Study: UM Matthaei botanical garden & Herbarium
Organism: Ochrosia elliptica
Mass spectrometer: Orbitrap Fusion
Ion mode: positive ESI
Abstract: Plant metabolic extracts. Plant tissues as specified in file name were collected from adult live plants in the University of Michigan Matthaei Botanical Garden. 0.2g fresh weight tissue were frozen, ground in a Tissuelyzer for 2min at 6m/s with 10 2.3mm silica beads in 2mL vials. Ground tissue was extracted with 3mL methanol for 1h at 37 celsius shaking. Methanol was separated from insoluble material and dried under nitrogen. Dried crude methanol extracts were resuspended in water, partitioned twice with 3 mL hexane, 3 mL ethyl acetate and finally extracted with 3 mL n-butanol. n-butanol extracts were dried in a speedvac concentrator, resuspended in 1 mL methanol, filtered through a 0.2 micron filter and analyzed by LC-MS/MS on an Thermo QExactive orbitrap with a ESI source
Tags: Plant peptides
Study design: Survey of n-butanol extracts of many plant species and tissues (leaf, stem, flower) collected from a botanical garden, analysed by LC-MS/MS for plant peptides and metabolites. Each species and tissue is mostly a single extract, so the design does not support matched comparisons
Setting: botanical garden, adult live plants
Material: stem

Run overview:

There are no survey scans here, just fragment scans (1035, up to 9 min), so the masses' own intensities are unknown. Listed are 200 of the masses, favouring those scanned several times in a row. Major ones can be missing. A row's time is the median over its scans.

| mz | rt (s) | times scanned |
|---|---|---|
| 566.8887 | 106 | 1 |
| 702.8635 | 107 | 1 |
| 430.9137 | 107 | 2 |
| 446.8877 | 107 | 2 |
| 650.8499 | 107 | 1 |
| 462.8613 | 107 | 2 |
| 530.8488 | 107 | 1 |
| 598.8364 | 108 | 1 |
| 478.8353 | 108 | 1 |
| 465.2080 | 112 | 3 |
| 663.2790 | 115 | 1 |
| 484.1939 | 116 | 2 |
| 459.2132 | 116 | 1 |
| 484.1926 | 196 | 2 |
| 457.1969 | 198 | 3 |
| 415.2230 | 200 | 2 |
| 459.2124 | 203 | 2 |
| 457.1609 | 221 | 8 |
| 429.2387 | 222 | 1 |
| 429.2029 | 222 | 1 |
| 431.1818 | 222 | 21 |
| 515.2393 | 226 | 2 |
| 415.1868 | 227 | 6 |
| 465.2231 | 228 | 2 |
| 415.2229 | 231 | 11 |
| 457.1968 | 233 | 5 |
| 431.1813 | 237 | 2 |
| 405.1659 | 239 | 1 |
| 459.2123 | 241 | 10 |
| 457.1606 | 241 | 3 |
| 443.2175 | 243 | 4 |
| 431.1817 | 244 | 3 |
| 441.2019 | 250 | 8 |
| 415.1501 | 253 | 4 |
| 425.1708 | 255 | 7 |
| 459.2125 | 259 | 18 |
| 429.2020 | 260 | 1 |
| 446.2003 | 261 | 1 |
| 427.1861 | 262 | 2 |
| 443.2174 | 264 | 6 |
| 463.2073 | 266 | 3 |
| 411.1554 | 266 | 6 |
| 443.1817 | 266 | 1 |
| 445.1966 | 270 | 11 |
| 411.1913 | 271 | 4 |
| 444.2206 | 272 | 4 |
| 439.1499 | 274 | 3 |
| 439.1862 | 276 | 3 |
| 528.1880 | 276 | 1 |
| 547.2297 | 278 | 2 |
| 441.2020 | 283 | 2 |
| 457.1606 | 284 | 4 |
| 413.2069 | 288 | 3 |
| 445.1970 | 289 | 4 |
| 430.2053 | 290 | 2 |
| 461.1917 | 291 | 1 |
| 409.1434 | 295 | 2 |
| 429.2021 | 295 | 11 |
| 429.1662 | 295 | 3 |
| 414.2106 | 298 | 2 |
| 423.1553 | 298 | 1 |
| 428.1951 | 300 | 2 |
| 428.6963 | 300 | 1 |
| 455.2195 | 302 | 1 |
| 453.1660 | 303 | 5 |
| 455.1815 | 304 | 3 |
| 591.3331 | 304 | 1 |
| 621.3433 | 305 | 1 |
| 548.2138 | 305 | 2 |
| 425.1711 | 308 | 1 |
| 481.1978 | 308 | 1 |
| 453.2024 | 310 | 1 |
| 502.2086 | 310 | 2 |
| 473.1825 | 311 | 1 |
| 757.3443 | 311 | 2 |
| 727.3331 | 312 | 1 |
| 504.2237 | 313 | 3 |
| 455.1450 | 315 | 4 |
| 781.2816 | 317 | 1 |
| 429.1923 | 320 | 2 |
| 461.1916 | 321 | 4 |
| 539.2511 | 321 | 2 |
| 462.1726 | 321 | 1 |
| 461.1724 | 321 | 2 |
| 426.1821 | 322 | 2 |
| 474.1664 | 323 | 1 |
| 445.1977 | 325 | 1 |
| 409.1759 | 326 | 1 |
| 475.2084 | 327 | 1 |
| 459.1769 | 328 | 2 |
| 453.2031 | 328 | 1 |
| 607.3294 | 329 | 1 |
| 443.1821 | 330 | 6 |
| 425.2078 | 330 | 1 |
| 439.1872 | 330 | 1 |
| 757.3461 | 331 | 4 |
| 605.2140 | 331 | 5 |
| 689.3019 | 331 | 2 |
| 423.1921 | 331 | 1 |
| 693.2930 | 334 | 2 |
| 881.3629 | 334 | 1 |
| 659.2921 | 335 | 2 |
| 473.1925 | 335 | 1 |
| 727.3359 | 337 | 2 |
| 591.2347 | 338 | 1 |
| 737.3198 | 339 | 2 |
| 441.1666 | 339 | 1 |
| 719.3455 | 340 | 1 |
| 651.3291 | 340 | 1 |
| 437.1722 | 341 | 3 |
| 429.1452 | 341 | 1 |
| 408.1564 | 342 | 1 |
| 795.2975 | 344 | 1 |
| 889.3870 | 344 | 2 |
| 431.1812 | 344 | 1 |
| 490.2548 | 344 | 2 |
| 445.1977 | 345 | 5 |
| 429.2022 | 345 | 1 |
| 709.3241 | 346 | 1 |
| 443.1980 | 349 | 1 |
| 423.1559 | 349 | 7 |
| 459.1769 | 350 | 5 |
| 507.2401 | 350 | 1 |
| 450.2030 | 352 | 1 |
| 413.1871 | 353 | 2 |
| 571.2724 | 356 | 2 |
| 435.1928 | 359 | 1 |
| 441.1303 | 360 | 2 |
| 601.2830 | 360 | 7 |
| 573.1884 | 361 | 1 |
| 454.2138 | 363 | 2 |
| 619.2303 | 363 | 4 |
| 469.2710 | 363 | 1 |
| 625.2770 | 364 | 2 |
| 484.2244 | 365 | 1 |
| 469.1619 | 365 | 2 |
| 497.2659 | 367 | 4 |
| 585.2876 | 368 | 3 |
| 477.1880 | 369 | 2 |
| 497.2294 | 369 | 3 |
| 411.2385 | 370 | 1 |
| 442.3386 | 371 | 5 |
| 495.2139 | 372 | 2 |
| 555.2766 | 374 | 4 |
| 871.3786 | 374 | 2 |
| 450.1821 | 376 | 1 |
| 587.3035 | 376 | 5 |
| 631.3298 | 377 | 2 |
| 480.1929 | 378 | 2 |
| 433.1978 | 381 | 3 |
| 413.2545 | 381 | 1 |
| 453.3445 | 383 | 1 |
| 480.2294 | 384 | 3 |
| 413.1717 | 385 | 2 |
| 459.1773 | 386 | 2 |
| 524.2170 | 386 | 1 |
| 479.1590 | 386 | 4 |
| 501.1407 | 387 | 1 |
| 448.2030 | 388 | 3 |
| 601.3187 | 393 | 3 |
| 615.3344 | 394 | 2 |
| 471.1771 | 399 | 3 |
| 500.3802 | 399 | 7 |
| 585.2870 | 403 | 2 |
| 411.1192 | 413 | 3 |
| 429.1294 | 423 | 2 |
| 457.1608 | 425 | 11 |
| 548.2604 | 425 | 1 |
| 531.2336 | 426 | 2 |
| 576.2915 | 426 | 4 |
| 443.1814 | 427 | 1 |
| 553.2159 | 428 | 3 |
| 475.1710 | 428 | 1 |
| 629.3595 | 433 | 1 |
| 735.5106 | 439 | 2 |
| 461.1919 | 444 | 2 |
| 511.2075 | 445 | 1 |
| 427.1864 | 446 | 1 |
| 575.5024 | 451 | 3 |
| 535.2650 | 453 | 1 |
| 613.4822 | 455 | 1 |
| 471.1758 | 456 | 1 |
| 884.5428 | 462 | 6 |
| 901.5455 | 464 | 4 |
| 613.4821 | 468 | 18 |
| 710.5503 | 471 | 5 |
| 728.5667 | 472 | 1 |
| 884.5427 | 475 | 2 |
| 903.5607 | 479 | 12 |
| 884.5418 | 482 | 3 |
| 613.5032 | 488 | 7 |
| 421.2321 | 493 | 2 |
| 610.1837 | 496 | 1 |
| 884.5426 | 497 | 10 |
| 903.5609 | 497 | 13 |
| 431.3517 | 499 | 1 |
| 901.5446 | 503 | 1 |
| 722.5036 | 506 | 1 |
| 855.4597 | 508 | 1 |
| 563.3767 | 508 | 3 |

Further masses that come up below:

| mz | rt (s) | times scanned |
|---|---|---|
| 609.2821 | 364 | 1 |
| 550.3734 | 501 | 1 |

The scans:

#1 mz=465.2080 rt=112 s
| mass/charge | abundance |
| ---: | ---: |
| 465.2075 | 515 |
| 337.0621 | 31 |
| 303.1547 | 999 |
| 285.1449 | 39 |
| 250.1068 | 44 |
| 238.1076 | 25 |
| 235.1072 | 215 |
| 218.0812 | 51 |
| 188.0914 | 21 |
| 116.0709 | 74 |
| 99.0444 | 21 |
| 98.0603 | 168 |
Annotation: Tentatively COC1=C(NC(CCC(N)=O)COC2OC(CO)C(O)C(O)C2O)CC(O)(CO)CC1=O or a related isomer (C19H32N2O11, [M+H]+).
Chance of each structure for C19H32N2O11 [M+H]+:
  COC1=C(NC(CCC(N)=O)COC2OC(CO)C(O)C(O)C2O)CC(O)(CO)CC1=O: 0.38
  COC1=C(NC(CCC(N)=O)COC2C(CO)OC(O)C(O)C2O)CC(O)(CO)CC1=O: 0.18
  COC1=C(NC(CO)CCC(N)=O)CC(CO)(OC2C(CO)OC(O)C(O)C2O)CC1=O: 0.03
  other: 0.41
Peak assignments:
  98.0603 C5H8NO+
  116.0709 C5H10NO2+
  218.0812 C12H12NO3+
  235.1072 C12H15N2O3+
  250.1068 C13H16NO4+
  303.1547 C13H23N2O6+
  465.2075 precursor

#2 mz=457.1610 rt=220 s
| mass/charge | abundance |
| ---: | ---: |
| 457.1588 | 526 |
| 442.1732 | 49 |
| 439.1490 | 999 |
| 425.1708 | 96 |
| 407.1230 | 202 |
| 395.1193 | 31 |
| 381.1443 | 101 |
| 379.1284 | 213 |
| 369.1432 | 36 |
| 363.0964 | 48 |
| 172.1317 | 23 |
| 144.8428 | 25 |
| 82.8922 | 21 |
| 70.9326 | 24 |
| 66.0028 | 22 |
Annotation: C23H25N2O8+; most likely C23H24N2O8 as [M+H]+. No structure assigned.
Peak assignments:
  363.0964 C20H15N2O5+
  379.1284 C21H19N2O5+
  381.1443 C21H21N2O5+
  407.1230 C22H19N2O6+
  439.1490 C23H23N2O7+
  457.1588 precursor

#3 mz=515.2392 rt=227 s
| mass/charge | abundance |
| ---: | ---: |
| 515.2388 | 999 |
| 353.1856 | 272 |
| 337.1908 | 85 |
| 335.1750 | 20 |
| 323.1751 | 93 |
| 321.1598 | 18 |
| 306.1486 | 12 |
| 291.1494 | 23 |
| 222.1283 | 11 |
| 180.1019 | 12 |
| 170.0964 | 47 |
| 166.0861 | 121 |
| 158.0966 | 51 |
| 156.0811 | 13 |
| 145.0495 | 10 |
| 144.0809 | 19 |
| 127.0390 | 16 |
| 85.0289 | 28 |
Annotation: Tentatively CC=C1CN2C3CC1C(COC1OC(CO)C(O)C(O)C1O)(C(=O)OC)C2Cc1c3[nH]c2ccccc12 or a related isomer (C27H34N2O8, [M+H]+).
Peak assignments:
  85.0289 C4H5O2+
  127.0390 C6H7O3+
  144.0809 C10H10N+
  156.0811 C11H10N+
  158.0966 C11H12N+
  166.0861 C9H12NO2+
  170.0964 C12H12N+
  180.1019 C10H14NO2+
  222.1283 C16H16N+
  291.1494 C19H19N2O+
  306.1486 C20H20NO2+
  321.1598 C20H21N2O2+
  323.1751 C20H23N2O2+
  335.1750 C21H23N2O2+
  337.1908 C21H25N2O2+
  353.1856 C21H25N2O3+
  515.2388 precursor

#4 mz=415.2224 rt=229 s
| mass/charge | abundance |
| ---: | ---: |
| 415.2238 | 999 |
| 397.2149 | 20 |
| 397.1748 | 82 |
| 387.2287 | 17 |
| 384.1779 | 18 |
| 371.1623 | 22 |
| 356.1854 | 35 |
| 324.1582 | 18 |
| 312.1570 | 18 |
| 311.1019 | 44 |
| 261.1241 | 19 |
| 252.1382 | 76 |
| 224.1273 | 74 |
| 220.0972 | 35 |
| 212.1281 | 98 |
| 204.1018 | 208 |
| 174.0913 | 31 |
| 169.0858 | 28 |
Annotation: C23H31N2O5+; most likely C23H30N2O5 as [M+H]+. No structure assigned.
Peak assignments:
  169.0858 C9H13O3+
  174.0913 C11H12NO+
  204.1018 C12H14NO2+
  212.1281 C11H18NO3+
  220.0972 C12H14NO3+
  224.1273 C12H18NO3+
  252.1382 C17H18NO+
  261.1241 C14H17N2O3+
  324.1582 C20H22NO3+
  356.1854 C21H26NO4+
  371.1623 C20H23N2O5+
  387.2287 C22H31N2O4+
  415.2238 precursor

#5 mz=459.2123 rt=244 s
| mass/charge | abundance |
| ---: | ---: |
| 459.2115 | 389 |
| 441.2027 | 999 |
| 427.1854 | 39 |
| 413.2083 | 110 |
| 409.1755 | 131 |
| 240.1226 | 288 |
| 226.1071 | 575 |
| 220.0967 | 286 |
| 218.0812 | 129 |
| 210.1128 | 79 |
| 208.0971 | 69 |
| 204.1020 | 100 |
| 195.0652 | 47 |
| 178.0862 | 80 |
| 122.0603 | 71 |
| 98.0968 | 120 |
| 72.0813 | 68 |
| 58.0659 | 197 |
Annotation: C24H31N2O7+; most likely C24H30N2O7 as [M+H]+. No structure assigned.
Peak assignments:
  58.0659 C3H8N+
  72.0813 C4H10N+
  98.0968 C6H12N+
  122.0603 C7H8NO+
  178.0862 C10H12NO2+
  195.0652 C10H11O4+
  204.1020 C12H14NO2+
  208.0971 C11H14NO3+
  210.1128 C11H16NO3+
  218.0812 C12H12NO3+
  220.0967 C12H14NO3+
  226.1071 C11H16NO4+
  240.1226 C12H18NO4+
  409.1755 C23H25N2O5+
  413.2083 C23H29N2O5+
  441.2027 C24H29N2O6+
  459.2115 precursor

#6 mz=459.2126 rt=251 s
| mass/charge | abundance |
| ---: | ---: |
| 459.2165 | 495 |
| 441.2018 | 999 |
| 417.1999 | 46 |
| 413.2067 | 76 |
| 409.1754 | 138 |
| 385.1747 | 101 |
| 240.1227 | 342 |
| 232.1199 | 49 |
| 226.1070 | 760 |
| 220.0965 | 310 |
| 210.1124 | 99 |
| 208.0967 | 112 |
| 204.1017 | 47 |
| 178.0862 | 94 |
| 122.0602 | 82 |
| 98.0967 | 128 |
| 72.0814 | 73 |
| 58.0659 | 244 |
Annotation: C24H31N2O7+; most likely C24H30N2O7 as [M+H]+. No structure assigned.
Peak assignments:
  58.0659 C3H8N+
  72.0814 C4H10N+
  98.0967 C6H12N+
  122.0602 C7H8NO+
  178.0862 C10H12NO2+
  204.1017 C12H14NO2+
  208.0967 C11H14NO3+
  210.1124 C11H16NO3+
  220.0965 C12H14NO3+
  226.1070 C11H16NO4+
  240.1227 C12H18NO4+
  385.1747 C21H25N2O5+
  409.1754 C23H25N2O5+
  413.2067 C23H29N2O5+
  441.2018 C24H29N2O6+
  459.2165 precursor

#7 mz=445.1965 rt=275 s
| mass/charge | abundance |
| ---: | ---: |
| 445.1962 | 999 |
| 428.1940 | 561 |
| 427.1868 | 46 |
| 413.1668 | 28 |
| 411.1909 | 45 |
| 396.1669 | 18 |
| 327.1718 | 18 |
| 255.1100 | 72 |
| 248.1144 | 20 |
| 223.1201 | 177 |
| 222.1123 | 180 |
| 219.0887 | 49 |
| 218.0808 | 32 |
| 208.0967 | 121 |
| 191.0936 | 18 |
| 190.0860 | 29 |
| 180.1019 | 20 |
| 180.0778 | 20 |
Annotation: C23H29N2O7+; most likely C23H28N2O7 as [M+H]+. No structure assigned.
Chance of each structure for C23H28N2O7 [M+H]+:
  COC(=O)C1=COC(C)C2C[N+]3([O-])CCC4(C(=O)Nc5cc(OC)c(OC)cc54)C3CC12: 0.20
  COC(=O)C1=COC(C)C2CN3CCC4(C(=O)N(O)c5cc(OC)c(OC)cc54)C3CC12: 0.04
  other: 0.76
Peak assignments:
  190.0860 C11H12NO2+
  208.0967 C11H14NO3+
  218.0808 C12H12NO3+
  222.1123 C12H16NO3+
  223.1201 C12H17NO3+•
  255.1100 C12H17NO5+•
  427.1868 C23H27N2O6+
  428.1940 C23H28N2O6+•
  445.1962 precursor

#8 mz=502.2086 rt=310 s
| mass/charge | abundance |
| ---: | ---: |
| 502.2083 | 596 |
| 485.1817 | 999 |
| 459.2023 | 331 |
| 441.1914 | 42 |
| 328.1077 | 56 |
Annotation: Tentatively CC(C)(C(=O)NC(N)=O)C1c2ccccc2Oc2nc(-c3ccc(C(=O)N4CCOCC4)nc3)ccc21 or a related isomer (C27H27N5O5, [M+H]+).
Chance of each structure for C27H27N5O5 [M+H]+:
  CC(C)(C(=O)NC(N)=O)C1c2ccccc2Oc2nc(-c3ccc(C(=O)N4CCOCC4)nc3)ccc21: 0.39
  other: 0.61
Peak assignments:
  328.1077 C20H14N3O2+
  441.1914 C26H25N4O3+
  459.2023 C26H27N4O4+
  485.1817 C27H25N4O5+
  502.2083 precursor

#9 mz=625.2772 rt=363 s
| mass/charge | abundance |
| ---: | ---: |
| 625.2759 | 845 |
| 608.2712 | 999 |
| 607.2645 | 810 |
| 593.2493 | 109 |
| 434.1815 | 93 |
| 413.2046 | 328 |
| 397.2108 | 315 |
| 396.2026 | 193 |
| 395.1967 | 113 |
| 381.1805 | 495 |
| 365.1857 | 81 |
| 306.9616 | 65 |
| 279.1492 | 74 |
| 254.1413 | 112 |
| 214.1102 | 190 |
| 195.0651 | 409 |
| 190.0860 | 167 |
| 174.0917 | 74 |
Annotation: Tentatively COC(=O)C1C2CC3c4[nH]c5cc(OC)ccc5c4CC[N+]3([O-])CC2CC(OC(=O)c2cc(OC)c(OC)c(OC)c2)C1OC or a related isomer (C33H40N2O10, [M+H]+).
Chance of each structure for C33H40N2O10 [M+H]+:
  COC(=O)C1C2CC3c4[nH]c5cc(OC)ccc5c4CC[N+]3([O-])CC2CC(OC(=O)c2cc(OC)c(OC)c(OC)c2)C1OC: 0.36
  other: 0.64
Peak assignments:
  174.0917 C11H12NO+
  190.0860 C11H12NO2+
  195.0651 C10H11O4+
  214.1102 C13H14N2O+•
  254.1413 C16H18N2O+•
  279.1492 C18H19N2O+
  365.1857 C22H25N2O3+
  381.1805 C22H25N2O4+
  395.1967 C23H27N2O4+
  396.2026 C20H30NO7+
  397.2108 C23H29N2O4+
  413.2046 C20H31NO8+•
  434.1815 C22H28NO8+
  593.2493 C32H37N2O9+
  607.2645 C33H39N2O9+
  608.2712 C33H40N2O9+•
  625.2759 precursor

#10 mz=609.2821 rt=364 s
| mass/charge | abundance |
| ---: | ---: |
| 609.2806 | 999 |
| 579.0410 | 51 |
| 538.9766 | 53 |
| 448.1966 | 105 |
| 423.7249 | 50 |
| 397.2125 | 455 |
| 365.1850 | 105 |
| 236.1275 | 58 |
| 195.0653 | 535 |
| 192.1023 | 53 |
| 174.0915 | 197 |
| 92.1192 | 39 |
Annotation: [M+H]+ of Reserpine (C33H40N2O9); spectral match. COC(=O)C1C2CC3c4[nH]c5cc(OC)ccc5c4CCN3CC2CC(OC(=O)c2cc(OC)c(OC)c(OC)c2)C1OC.
Peak assignments:
  174.0915 C11H12NO+
  195.0653 C10H11O4+ (piece *C(=O)c1cc(OC)c(OC)c(OC)c1)
  236.1275 C13H18NO3+
  365.1850 C22H25N2O3+
  397.2125 C23H29N2O4+
  448.1966 C23H30NO8+
  609.2806 precursor

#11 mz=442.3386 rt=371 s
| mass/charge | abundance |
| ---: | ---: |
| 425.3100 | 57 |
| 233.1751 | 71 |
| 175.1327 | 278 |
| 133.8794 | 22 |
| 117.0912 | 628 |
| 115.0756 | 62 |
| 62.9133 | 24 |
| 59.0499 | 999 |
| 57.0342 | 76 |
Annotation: Likely PPG (7), CC(O)COC(C)COC(C)COC(C)COC(C)COC(C)COC(C)CO (C21H44O8, [M+NH4]+). Likely class: Organooxygen compounds.
Chance of each structure for C21H44O8 [M+NH4]+:
  PPG (7), CC(O)COC(C)COC(C)COC(C)COC(C)COC(C)COC(C)CO: 0.86
  CC(O)COCC(C)OCC(C)OCC(C)OCC(C)OCC(C)OCC(C)O: 0.03
  other: 0.11
Peak assignments:
  57.0342 C3H5O+
  59.0499 C3H7O+
  115.0756 C6H11O2+
  117.0912 C6H13O2+
  175.1327 C9H19O3+
  233.1751 C12H25O4+
  425.3100 C21H45O8+

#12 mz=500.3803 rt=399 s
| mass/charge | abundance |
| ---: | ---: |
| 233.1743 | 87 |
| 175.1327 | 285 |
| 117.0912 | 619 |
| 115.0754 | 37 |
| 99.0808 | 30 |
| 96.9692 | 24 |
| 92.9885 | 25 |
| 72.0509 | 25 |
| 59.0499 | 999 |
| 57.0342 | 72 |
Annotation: Likely PPG (8), CC(O)COC(C)COC(C)COC(C)COC(C)COC(C)COC(C)COC(C)CO (C24H50O9, [M+NH4]+).
Chance of each structure for C24H50O9 [M+NH4]+:
  PPG (8), CC(O)COC(C)COC(C)COC(C)COC(C)COC(C)COC(C)COC(C)CO: 0.72
  CC(O)COC(C)COC(C)COC(C)COCC(C)OCC(C)OCC(C)OCC(C)O: 0.06
  other: 0.22
Peak assignments:
  57.0342 C3H5O+
  59.0499 C3H7O+
  117.0912 C6H13O2+
  175.1327 C9H19O3+
  233.1743 C12H25O4+

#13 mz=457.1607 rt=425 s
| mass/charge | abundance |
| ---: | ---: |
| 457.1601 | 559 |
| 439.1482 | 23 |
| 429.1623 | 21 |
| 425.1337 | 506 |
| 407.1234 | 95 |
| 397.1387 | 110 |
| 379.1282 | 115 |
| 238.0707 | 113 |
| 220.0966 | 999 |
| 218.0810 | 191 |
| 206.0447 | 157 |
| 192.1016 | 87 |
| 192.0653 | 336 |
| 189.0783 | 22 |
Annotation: C23H25N2O8+; most likely C23H24N2O8 as [M+H]+. No structure assigned.
Peak assignments:
  192.0653 C10H10NO3+
  192.1016 C11H14NO2+
  206.0447 C10H8NO4+
  218.0810 C12H12NO3+
  220.0966 C12H14NO3+
  238.0707 C11H12NO5+
  379.1282 C21H19N2O5+
  397.1387 C21H21N2O6+
  407.1234 C22H19N2O6+
  425.1337 C22H21N2O7+
  457.1601 precursor

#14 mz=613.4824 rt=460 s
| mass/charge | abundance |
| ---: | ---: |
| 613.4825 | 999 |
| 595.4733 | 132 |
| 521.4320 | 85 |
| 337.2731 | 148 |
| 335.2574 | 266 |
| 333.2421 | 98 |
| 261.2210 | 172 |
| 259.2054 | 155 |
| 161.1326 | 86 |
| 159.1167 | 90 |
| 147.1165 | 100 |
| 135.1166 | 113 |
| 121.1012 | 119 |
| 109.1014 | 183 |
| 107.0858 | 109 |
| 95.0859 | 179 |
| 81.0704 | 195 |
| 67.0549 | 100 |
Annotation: C39H65O5+; most likely C39H64O5 as [M+H]+. No structure assigned.
Peak assignments:
  67.0549 C5H7+
  81.0704 C6H9+
  95.0859 C7H11+
  107.0858 C8H11+
  109.1014 C8H13+
  121.1012 C9H13+
  135.1166 C10H15+
  147.1165 C11H15+
  159.1167 C12H15+
  161.1326 C12H17+
  259.2054 C18H27O+
  261.2210 C18H29O+
  333.2421 C21H33O3+
  335.2574 C21H35O3+
  337.2731 C21H37O3+
  595.4733 C39H63O4+
  613.4825 precursor

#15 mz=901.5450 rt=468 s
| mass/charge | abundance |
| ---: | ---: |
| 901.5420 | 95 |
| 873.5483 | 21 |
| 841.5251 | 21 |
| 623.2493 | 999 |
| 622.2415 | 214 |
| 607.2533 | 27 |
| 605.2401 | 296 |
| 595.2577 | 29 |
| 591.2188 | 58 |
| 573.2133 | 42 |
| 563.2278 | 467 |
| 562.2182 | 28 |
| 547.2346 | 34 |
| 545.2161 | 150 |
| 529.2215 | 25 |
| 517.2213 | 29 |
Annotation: Tentatively C=CC1=C(C)C2=NC1=CC1=NC(=C(CC)C1=CO)C=c1[nH]c3c(c1C)C(=O)C(O)(C(=O)OC)C=3C1=NC(=C2)C(C)C1CCC(=O)OCC=C(C)CCCC(C)CCCC(C)CCCC(C)C or a related isomer (C55H72N4O7, [M+H]+).
Peak assignments:
  563.2278 C33H31N4O5+
  573.2133 C34H29N4O5+
  605.2401 C35H33N4O6+
  622.2415 C35H34N4O7+•
  623.2493 C35H35N4O7+
  901.5420 precursor

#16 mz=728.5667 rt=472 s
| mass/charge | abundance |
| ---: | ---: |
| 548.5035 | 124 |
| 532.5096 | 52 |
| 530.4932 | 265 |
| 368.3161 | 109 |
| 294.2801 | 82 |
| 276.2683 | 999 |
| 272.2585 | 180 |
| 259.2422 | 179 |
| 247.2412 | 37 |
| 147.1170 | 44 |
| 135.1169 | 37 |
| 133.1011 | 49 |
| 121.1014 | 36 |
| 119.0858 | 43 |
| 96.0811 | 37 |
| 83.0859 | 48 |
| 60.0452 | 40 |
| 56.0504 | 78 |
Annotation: Lipid HexCer 35:2;O3 (C41H77NO9, [M+H]+); chains and positions are not fixed.
Peak assignments:
  56.0504 C3H6N+
  60.0452 C2H6NO+
  83.0859 C6H11+
  119.0858 C9H11+
  133.1011 C10H13+
  147.1170 C11H15+
  259.2422 C19H31+
  272.2585 C16H34NO2+
  276.2683 C19H34N+
  294.2801 C19H36NO+
  368.3161 C22H42NO3+
  530.4932 C35H64NO2+
  532.5096 C35H66NO2+
  548.5035 C35H66NO3+

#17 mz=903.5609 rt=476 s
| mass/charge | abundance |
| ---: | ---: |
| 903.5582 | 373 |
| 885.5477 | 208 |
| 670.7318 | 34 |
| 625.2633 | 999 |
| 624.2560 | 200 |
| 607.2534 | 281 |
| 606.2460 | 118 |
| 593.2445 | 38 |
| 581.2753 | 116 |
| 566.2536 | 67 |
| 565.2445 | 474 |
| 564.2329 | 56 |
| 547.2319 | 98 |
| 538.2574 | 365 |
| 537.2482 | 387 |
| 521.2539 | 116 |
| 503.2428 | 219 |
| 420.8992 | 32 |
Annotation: Tentatively C=Cc1c(C)c2cc3nc(c4c5nc(cc6[nH]c(cc1[nH]2)c(C)c6CC)C(C)=C5C(=O)OC4(O)C(=O)OC)C(CCC(=O)OCC=C(C)CCCC(C)CCCC(C)CCCC(C)C)C3C or a related isomer (C55H74N4O7, [M+H]+).
Peak assignments:
  537.2482 C32H33N4O4+
  565.2445 C33H33N4O5+
  566.2536 C35H36NO6+
  581.2753 C34H37N4O5+
  606.2460 C35H34N4O6+•
  607.2534 C35H35N4O6+
  624.2560 C35H36N4O7+•
  625.2633 C35H37N4O7+
  903.5582 precursor

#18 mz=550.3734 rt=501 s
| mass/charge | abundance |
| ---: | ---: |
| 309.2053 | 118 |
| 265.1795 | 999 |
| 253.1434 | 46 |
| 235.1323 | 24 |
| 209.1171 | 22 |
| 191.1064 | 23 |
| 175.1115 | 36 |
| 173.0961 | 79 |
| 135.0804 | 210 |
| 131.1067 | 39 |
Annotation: [M+NH4]+ of C31H48O7; best candidate, uncertain: CCCCOCCOCC(O)COc1ccc(C(C)(C)c2ccc(OCC(O)COCCCC)cc2)cc1.
Chance of each structure for C31H48O7 [M+NH4]+:
  CCCCOCCOCC(O)COc1ccc(C(C)(C)c2ccc(OCC(O)COCCCC)cc2)cc1: 0.65
  CC(C)COCCOCC(O)COc1ccc(C(C)(C)c2ccc(OCC(O)COCC(C)C)cc2)cc1 (in silico): 0.03
  other: 0.32
Peak assignments:
  135.0804 C9H11O+
  173.0961 C12H13O+
  253.1434 C14H21O4+
  265.1795 C16H25O3+
  309.2053 C18H29O4+

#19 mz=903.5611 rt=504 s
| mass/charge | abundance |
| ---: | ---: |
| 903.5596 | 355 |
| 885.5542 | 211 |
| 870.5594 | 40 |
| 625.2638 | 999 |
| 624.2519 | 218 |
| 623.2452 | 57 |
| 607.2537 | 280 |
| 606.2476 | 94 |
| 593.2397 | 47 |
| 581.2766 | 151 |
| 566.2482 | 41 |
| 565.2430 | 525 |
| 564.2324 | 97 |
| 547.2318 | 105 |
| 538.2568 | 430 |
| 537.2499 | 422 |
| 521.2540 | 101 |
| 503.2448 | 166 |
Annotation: Tentatively C=Cc1c(C)c2cc3nc(c4c5nc(cc6[nH]c(cc1[nH]2)c(C)c6CC)C(C)=C5C(=O)OC4(O)C(=O)OC)C(CCC(=O)OCC=C(C)CCCC(C)CCCC(C)CCCC(C)C)C3C or a related isomer (C55H74N4O7, [M+H]+).
Peak assignments:
  537.2499 C32H33N4O4+
  565.2430 C33H33N4O5+
  581.2766 C34H37N4O5+
  593.2397 C34H33N4O6+
  606.2476 C37H36NO7+
  607.2537 C35H35N4O6+
  625.2638 C35H37N4O7+
  885.5542 C55H73N4O6+
  903.5596 precursor

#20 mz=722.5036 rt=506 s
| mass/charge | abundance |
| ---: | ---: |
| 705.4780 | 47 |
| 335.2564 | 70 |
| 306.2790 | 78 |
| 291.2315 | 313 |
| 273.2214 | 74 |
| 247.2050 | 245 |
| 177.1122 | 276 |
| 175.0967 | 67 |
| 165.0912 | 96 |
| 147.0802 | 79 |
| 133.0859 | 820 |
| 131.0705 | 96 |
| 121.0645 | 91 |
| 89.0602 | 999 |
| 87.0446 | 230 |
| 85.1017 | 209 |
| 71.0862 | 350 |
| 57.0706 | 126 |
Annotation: Tentatively CCCCCCCCCc1ccc(OCCOCCOCCOCCOCCOCCOCCOCCOCCOCCOCCO)cc1 or a related isomer (C37H68O12, [M+NH4]+). Likely class: Phenol ethers.
Chance of each structure for C37H68O12 [M+NH4]+:
  CCCCCCCCCc1ccc(OCCOCCOCCOCCOCCOCCOCCOCCOCCOCCOCCO)cc1: 0.37
  CCCCCCC(C)(C)c1ccc(OCCOCCOCCOCCOCCOCCOCCOCCOCCOCCOCCO)cc1: 0.11
  CCC(C)CCC(CC)c1ccc(OCCOCCOCCOCCOCCOCCOCCOCCOCCOCCOCCO)cc1: 0.06
  other: 0.46
Peak assignments:
  57.0706 C4H9+
  71.0862 C5H11+
  85.1017 C6H13+
  87.0446 C4H7O2+
  89.0602 C4H9O2+
  121.0645 C8H9O+
  131.0705 C6H11O3+
  133.0859 C6H13O3+
  147.0802 C10H11O+
  165.0912 C10H13O2+
  175.0967 C8H15O4+
  177.1122 C8H17O4+
  247.2050 C17H27O+
  273.2214 C19H29O+
  291.2315 C19H31O2+
  306.2790 C20H36NO+
  705.4780 C37H69O12+

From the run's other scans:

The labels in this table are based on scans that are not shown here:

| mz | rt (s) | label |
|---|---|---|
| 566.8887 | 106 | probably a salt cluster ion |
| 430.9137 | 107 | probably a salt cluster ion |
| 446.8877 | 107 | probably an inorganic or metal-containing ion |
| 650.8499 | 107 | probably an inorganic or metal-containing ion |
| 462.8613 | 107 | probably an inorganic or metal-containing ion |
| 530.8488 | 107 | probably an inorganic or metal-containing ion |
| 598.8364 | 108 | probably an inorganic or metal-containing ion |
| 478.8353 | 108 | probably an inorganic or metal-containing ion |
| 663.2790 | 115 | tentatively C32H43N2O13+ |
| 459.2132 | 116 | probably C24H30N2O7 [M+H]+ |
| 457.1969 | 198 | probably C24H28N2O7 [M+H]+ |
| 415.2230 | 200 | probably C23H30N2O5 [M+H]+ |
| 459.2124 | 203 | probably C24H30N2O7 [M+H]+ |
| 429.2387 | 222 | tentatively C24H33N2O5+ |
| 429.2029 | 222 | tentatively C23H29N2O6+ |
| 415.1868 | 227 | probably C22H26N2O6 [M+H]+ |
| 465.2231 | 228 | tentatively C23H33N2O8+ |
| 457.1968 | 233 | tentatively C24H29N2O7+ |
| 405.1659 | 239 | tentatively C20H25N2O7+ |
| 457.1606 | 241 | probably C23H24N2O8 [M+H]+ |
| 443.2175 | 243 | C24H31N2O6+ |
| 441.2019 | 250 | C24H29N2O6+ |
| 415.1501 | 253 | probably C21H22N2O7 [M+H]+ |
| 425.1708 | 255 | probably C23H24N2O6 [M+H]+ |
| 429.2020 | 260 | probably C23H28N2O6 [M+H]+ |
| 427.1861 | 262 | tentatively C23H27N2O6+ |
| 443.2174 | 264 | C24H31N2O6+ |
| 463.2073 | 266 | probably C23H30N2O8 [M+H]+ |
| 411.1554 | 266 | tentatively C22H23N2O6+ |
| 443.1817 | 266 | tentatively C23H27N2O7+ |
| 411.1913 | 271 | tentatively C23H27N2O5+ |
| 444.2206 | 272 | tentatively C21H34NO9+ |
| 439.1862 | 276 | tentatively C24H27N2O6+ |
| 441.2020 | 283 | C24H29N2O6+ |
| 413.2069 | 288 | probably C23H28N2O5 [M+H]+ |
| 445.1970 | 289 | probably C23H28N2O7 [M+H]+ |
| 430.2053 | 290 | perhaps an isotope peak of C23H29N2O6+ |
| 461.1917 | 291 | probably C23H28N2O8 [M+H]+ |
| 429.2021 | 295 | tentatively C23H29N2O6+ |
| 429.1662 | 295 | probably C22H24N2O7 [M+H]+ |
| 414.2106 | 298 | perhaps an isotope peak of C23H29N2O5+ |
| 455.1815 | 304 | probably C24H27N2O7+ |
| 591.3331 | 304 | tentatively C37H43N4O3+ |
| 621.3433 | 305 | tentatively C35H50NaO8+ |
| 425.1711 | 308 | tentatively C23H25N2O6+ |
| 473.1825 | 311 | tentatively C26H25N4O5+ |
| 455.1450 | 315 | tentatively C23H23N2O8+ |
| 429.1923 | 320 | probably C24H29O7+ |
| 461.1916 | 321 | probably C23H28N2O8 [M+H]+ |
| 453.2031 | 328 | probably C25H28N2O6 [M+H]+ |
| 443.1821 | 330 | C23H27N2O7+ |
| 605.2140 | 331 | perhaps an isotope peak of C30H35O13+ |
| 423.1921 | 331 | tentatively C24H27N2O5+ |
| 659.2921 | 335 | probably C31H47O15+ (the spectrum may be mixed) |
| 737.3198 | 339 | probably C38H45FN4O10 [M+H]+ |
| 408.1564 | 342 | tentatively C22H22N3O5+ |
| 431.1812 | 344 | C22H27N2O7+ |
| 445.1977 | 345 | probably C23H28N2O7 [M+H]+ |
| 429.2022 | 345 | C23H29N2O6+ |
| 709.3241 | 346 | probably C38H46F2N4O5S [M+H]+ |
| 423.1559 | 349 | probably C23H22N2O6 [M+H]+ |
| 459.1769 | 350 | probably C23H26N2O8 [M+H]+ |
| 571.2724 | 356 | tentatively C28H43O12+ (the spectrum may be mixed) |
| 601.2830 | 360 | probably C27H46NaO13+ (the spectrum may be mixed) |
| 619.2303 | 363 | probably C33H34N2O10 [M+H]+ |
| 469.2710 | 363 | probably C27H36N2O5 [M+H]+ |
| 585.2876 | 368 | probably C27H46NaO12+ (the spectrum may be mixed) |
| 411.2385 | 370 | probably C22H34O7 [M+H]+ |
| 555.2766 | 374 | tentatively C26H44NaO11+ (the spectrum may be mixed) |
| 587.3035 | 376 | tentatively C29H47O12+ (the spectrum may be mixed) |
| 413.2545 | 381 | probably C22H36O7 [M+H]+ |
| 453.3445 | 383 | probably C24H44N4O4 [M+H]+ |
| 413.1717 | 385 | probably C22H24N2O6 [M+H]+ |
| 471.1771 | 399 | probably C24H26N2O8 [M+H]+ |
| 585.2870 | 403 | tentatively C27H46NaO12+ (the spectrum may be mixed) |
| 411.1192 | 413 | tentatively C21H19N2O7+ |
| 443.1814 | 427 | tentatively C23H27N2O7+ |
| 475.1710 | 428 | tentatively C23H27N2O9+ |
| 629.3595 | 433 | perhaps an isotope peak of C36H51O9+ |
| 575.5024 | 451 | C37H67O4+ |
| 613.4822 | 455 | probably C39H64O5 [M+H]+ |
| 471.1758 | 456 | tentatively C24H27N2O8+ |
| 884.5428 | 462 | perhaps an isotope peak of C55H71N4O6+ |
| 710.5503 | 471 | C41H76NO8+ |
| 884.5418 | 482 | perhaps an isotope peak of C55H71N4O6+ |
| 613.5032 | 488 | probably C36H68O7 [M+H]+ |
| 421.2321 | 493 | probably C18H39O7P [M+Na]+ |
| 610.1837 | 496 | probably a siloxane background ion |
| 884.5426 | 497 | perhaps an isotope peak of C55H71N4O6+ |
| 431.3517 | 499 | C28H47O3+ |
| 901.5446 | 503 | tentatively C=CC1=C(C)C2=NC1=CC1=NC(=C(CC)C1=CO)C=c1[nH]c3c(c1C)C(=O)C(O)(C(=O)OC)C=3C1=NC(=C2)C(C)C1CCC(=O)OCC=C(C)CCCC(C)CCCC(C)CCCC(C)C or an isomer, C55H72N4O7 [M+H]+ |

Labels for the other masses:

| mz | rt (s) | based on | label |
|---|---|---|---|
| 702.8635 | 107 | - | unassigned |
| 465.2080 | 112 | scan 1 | tentatively COC1=C(NC(CCC(N)=O)COC2OC(CO)C(O)C(O)C2O)CC(O)(CO)CC1=O or an isomer, C19H32N2O11 [M+H]+ |
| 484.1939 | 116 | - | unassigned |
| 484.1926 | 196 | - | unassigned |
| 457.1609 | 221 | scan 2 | probably C23H24N2O8 [M+H]+ |
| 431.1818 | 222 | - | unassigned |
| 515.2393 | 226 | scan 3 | tentatively CC=C1CN2C3CC1C(COC1OC(CO)C(O)C(O)C1O)(C(=O)OC)C2Cc1c3[nH]c2ccccc12 or an isomer, C27H34N2O8 [M+H]+ |
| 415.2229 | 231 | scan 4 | probably C23H30N2O5 [M+H]+ |
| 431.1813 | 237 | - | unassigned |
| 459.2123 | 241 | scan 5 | probably C24H30N2O7 [M+H]+ |
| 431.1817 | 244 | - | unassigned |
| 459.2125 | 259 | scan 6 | probably C24H30N2O7 [M+H]+ |
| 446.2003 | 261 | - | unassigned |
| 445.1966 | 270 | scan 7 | probably C23H28N2O7 [M+H]+ |
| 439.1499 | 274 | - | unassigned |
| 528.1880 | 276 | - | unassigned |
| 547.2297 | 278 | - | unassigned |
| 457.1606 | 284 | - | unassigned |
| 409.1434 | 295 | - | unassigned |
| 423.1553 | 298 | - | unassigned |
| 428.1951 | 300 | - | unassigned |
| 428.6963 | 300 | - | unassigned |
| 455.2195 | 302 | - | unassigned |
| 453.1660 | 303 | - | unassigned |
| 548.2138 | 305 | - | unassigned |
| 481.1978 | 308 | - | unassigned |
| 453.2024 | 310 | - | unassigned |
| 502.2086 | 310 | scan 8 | tentatively CC(C)(C(=O)NC(N)=O)C1c2ccccc2Oc2nc(-c3ccc(C(=O)N4CCOCC4)nc3)ccc21 or an isomer, C27H27N5O5 [M+H]+ |
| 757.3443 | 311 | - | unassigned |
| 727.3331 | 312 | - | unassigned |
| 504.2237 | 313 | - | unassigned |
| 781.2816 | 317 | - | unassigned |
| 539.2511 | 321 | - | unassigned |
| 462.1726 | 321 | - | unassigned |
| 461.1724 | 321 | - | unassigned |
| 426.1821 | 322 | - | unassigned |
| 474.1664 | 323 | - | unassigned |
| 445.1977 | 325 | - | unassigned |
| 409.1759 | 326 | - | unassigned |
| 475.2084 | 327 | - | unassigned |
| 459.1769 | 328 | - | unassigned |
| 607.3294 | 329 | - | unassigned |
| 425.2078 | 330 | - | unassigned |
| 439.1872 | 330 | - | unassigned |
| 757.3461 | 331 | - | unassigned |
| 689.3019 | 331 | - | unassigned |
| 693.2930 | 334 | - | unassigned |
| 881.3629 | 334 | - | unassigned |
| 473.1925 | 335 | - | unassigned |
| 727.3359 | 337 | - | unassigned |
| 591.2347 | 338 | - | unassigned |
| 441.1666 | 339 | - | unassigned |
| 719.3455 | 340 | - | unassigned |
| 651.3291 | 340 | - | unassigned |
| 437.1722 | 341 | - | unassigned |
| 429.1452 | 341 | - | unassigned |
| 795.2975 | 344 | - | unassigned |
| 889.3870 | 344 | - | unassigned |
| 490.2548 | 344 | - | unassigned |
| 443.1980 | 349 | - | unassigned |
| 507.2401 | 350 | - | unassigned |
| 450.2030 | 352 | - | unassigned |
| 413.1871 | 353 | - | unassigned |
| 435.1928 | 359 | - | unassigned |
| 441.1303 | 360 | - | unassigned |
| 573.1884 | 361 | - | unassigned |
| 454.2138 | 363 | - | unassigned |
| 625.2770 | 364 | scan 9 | tentatively COC(=O)C1C2CC3c4[nH]c5cc(OC)ccc5c4CC[N+]3([O-])CC2CC(OC(=O)c2cc(OC)c(OC)c(OC)c2)C1OC or an isomer, C33H40N2O10 [M+H]+ |
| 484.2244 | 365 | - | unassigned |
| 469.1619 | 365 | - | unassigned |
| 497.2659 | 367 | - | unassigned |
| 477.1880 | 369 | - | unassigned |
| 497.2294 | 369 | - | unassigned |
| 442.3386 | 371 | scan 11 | likely PPG (7), C21H44O8 [M+NH4]+, usually a lab contaminant |
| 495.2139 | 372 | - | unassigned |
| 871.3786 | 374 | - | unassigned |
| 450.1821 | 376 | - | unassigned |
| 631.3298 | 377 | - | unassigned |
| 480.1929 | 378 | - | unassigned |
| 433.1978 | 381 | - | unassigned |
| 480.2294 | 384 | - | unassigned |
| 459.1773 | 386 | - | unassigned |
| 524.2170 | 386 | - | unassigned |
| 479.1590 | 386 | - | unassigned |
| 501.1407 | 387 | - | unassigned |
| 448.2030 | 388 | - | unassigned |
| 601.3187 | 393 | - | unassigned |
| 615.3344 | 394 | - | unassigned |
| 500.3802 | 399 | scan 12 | likely PPG (8), C24H50O9 [M+NH4]+, usually a lab contaminant |
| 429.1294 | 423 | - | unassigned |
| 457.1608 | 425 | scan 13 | probably C23H24N2O8 [M+H]+ |
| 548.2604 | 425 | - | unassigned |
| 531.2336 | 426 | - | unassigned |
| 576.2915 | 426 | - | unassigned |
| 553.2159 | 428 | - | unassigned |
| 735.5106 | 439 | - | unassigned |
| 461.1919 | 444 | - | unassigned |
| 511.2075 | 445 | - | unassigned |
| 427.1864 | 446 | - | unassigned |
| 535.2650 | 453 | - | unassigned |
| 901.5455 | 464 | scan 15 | tentatively C=CC1=C(C)C2=NC1=CC1=NC(=C(CC)C1=CO)C=c1[nH]c3c(c1C)C(=O)C(O)(C(=O)OC)C=3C1=NC(=C2)C(C)C1CCC(=O)OCC=C(C)CCCC(C)CCCC(C)CCCC(C)C or an isomer, C55H72N4O7 [M+H]+ |
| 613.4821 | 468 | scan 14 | probably C39H64O5 [M+H]+ |
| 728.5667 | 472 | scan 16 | HexCer 35:2;O3, C41H77NO9 [M+H]+ |
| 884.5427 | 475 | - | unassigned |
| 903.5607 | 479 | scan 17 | tentatively C=Cc1c(C)c2cc3nc(c4c5nc(cc6[nH]c(cc1[nH]2)c(C)c6CC)C(C)=C5C(=O)OC4(O)C(=O)OC)C(CCC(=O)OCC=C(C)CCCC(C)CCCC(C)CCCC(C)C)C3C or an isomer, C55H74N4O7 [M+H]+ |
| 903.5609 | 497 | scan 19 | tentatively C=Cc1c(C)c2cc3nc(c4c5nc(cc6[nH]c(cc1[nH]2)c(C)c6CC)C(C)=C5C(=O)OC4(O)C(=O)OC)C(CCC(=O)OCC=C(C)CCCC(C)CCCC(C)CCCC(C)C)C3C or an isomer, C55H74N4O7 [M+H]+ |
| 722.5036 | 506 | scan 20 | tentatively CCCCCCCCCc1ccc(OCCOCCOCCOCCOCCOCCOCCOCCOCCOCCOCCO)cc1 or an isomer, C37H68O12 [M+NH4]+, usually a lab contaminant |
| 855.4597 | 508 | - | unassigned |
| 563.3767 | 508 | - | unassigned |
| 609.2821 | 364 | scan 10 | putatively Reserpine, C33H40N2O9 [M+H]+, often an added standard |
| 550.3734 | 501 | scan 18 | tentatively CCCCOCCOCC(O)COc1ccc(C(C)(C)c2ccc(OCC(O)COCCCC)cc2)cc1, C31H48O7 [M+NH4]+, usually a lab contaminant |

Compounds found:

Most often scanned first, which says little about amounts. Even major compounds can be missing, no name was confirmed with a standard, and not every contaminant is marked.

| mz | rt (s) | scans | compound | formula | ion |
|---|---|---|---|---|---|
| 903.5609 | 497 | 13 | tentatively C=Cc1c(C)c2cc3nc(c4c5nc(cc6[nH]c(cc1[nH]2)c(C)c6CC)C(C)=C5C(=O)OC4(O)C(=O)OC)C(CCC(=O)OCC=C(C)CCCC(C)CCCC(C)CCCC(C)C)C3C or an isomer | C55H74N4O7 | [M+H]+ |
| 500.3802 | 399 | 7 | likely PPG (8), usually a lab contaminant | C24H50O9 | [M+NH4]+ |
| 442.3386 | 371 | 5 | likely PPG (7), usually a lab contaminant | C21H44O8 | [M+NH4]+ |
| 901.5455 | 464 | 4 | tentatively C=CC1=C(C)C2=NC1=CC1=NC(=C(CC)C1=CO)C=c1[nH]c3c(c1C)C(=O)C(O)(C(=O)OC)C=3C1=NC(=C2)C(C)C1CCC(=O)OCC=C(C)CCCC(C)CCCC(C)CCCC(C)C or an isomer | C55H72N4O7 | [M+H]+ |
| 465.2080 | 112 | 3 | tentatively COC1=C(NC(CCC(N)=O)COC2OC(CO)C(O)C(O)C2O)CC(O)(CO)CC1=O or an isomer | C19H32N2O11 | [M+H]+ |
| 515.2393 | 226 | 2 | tentatively CC=C1CN2C3CC1C(COC1OC(CO)C(O)C(O)C1O)(C(=O)OC)C2Cc1c3[nH]c2ccccc12 or an isomer | C27H34N2O8 | [M+H]+ |
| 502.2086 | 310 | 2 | tentatively CC(C)(C(=O)NC(N)=O)C1c2ccccc2Oc2nc(-c3ccc(C(=O)N4CCOCC4)nc3)ccc21 or an isomer | C27H27N5O5 | [M+H]+ |
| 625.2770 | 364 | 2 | tentatively COC(=O)C1C2CC3c4[nH]c5cc(OC)ccc5c4CC[N+]3([O-])CC2CC(OC(=O)c2cc(OC)c(OC)c(OC)c2)C1OC or an isomer | C33H40N2O10 | [M+H]+ |
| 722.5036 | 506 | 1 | tentatively CCCCCCCCCc1ccc(OCCOCCOCCOCCOCCOCCOCCOCCOCCOCCOCCO)cc1 or an isomer, usually a lab contaminant | C37H68O12 | [M+NH4]+ |
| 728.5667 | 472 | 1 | HexCer 35:2;O3 | C41H77NO9 | [M+H]+ |
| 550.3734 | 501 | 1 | tentatively CCCCOCCOCC(O)COc1ccc(C(C)(C)c2ccc(OCC(O)COCCCC)cc2)cc1, usually a lab contaminant | C31H48O7 | [M+NH4]+ |
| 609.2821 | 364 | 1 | putatively Reserpine, often an added standard | C33H40N2O9 | [M+H]+ |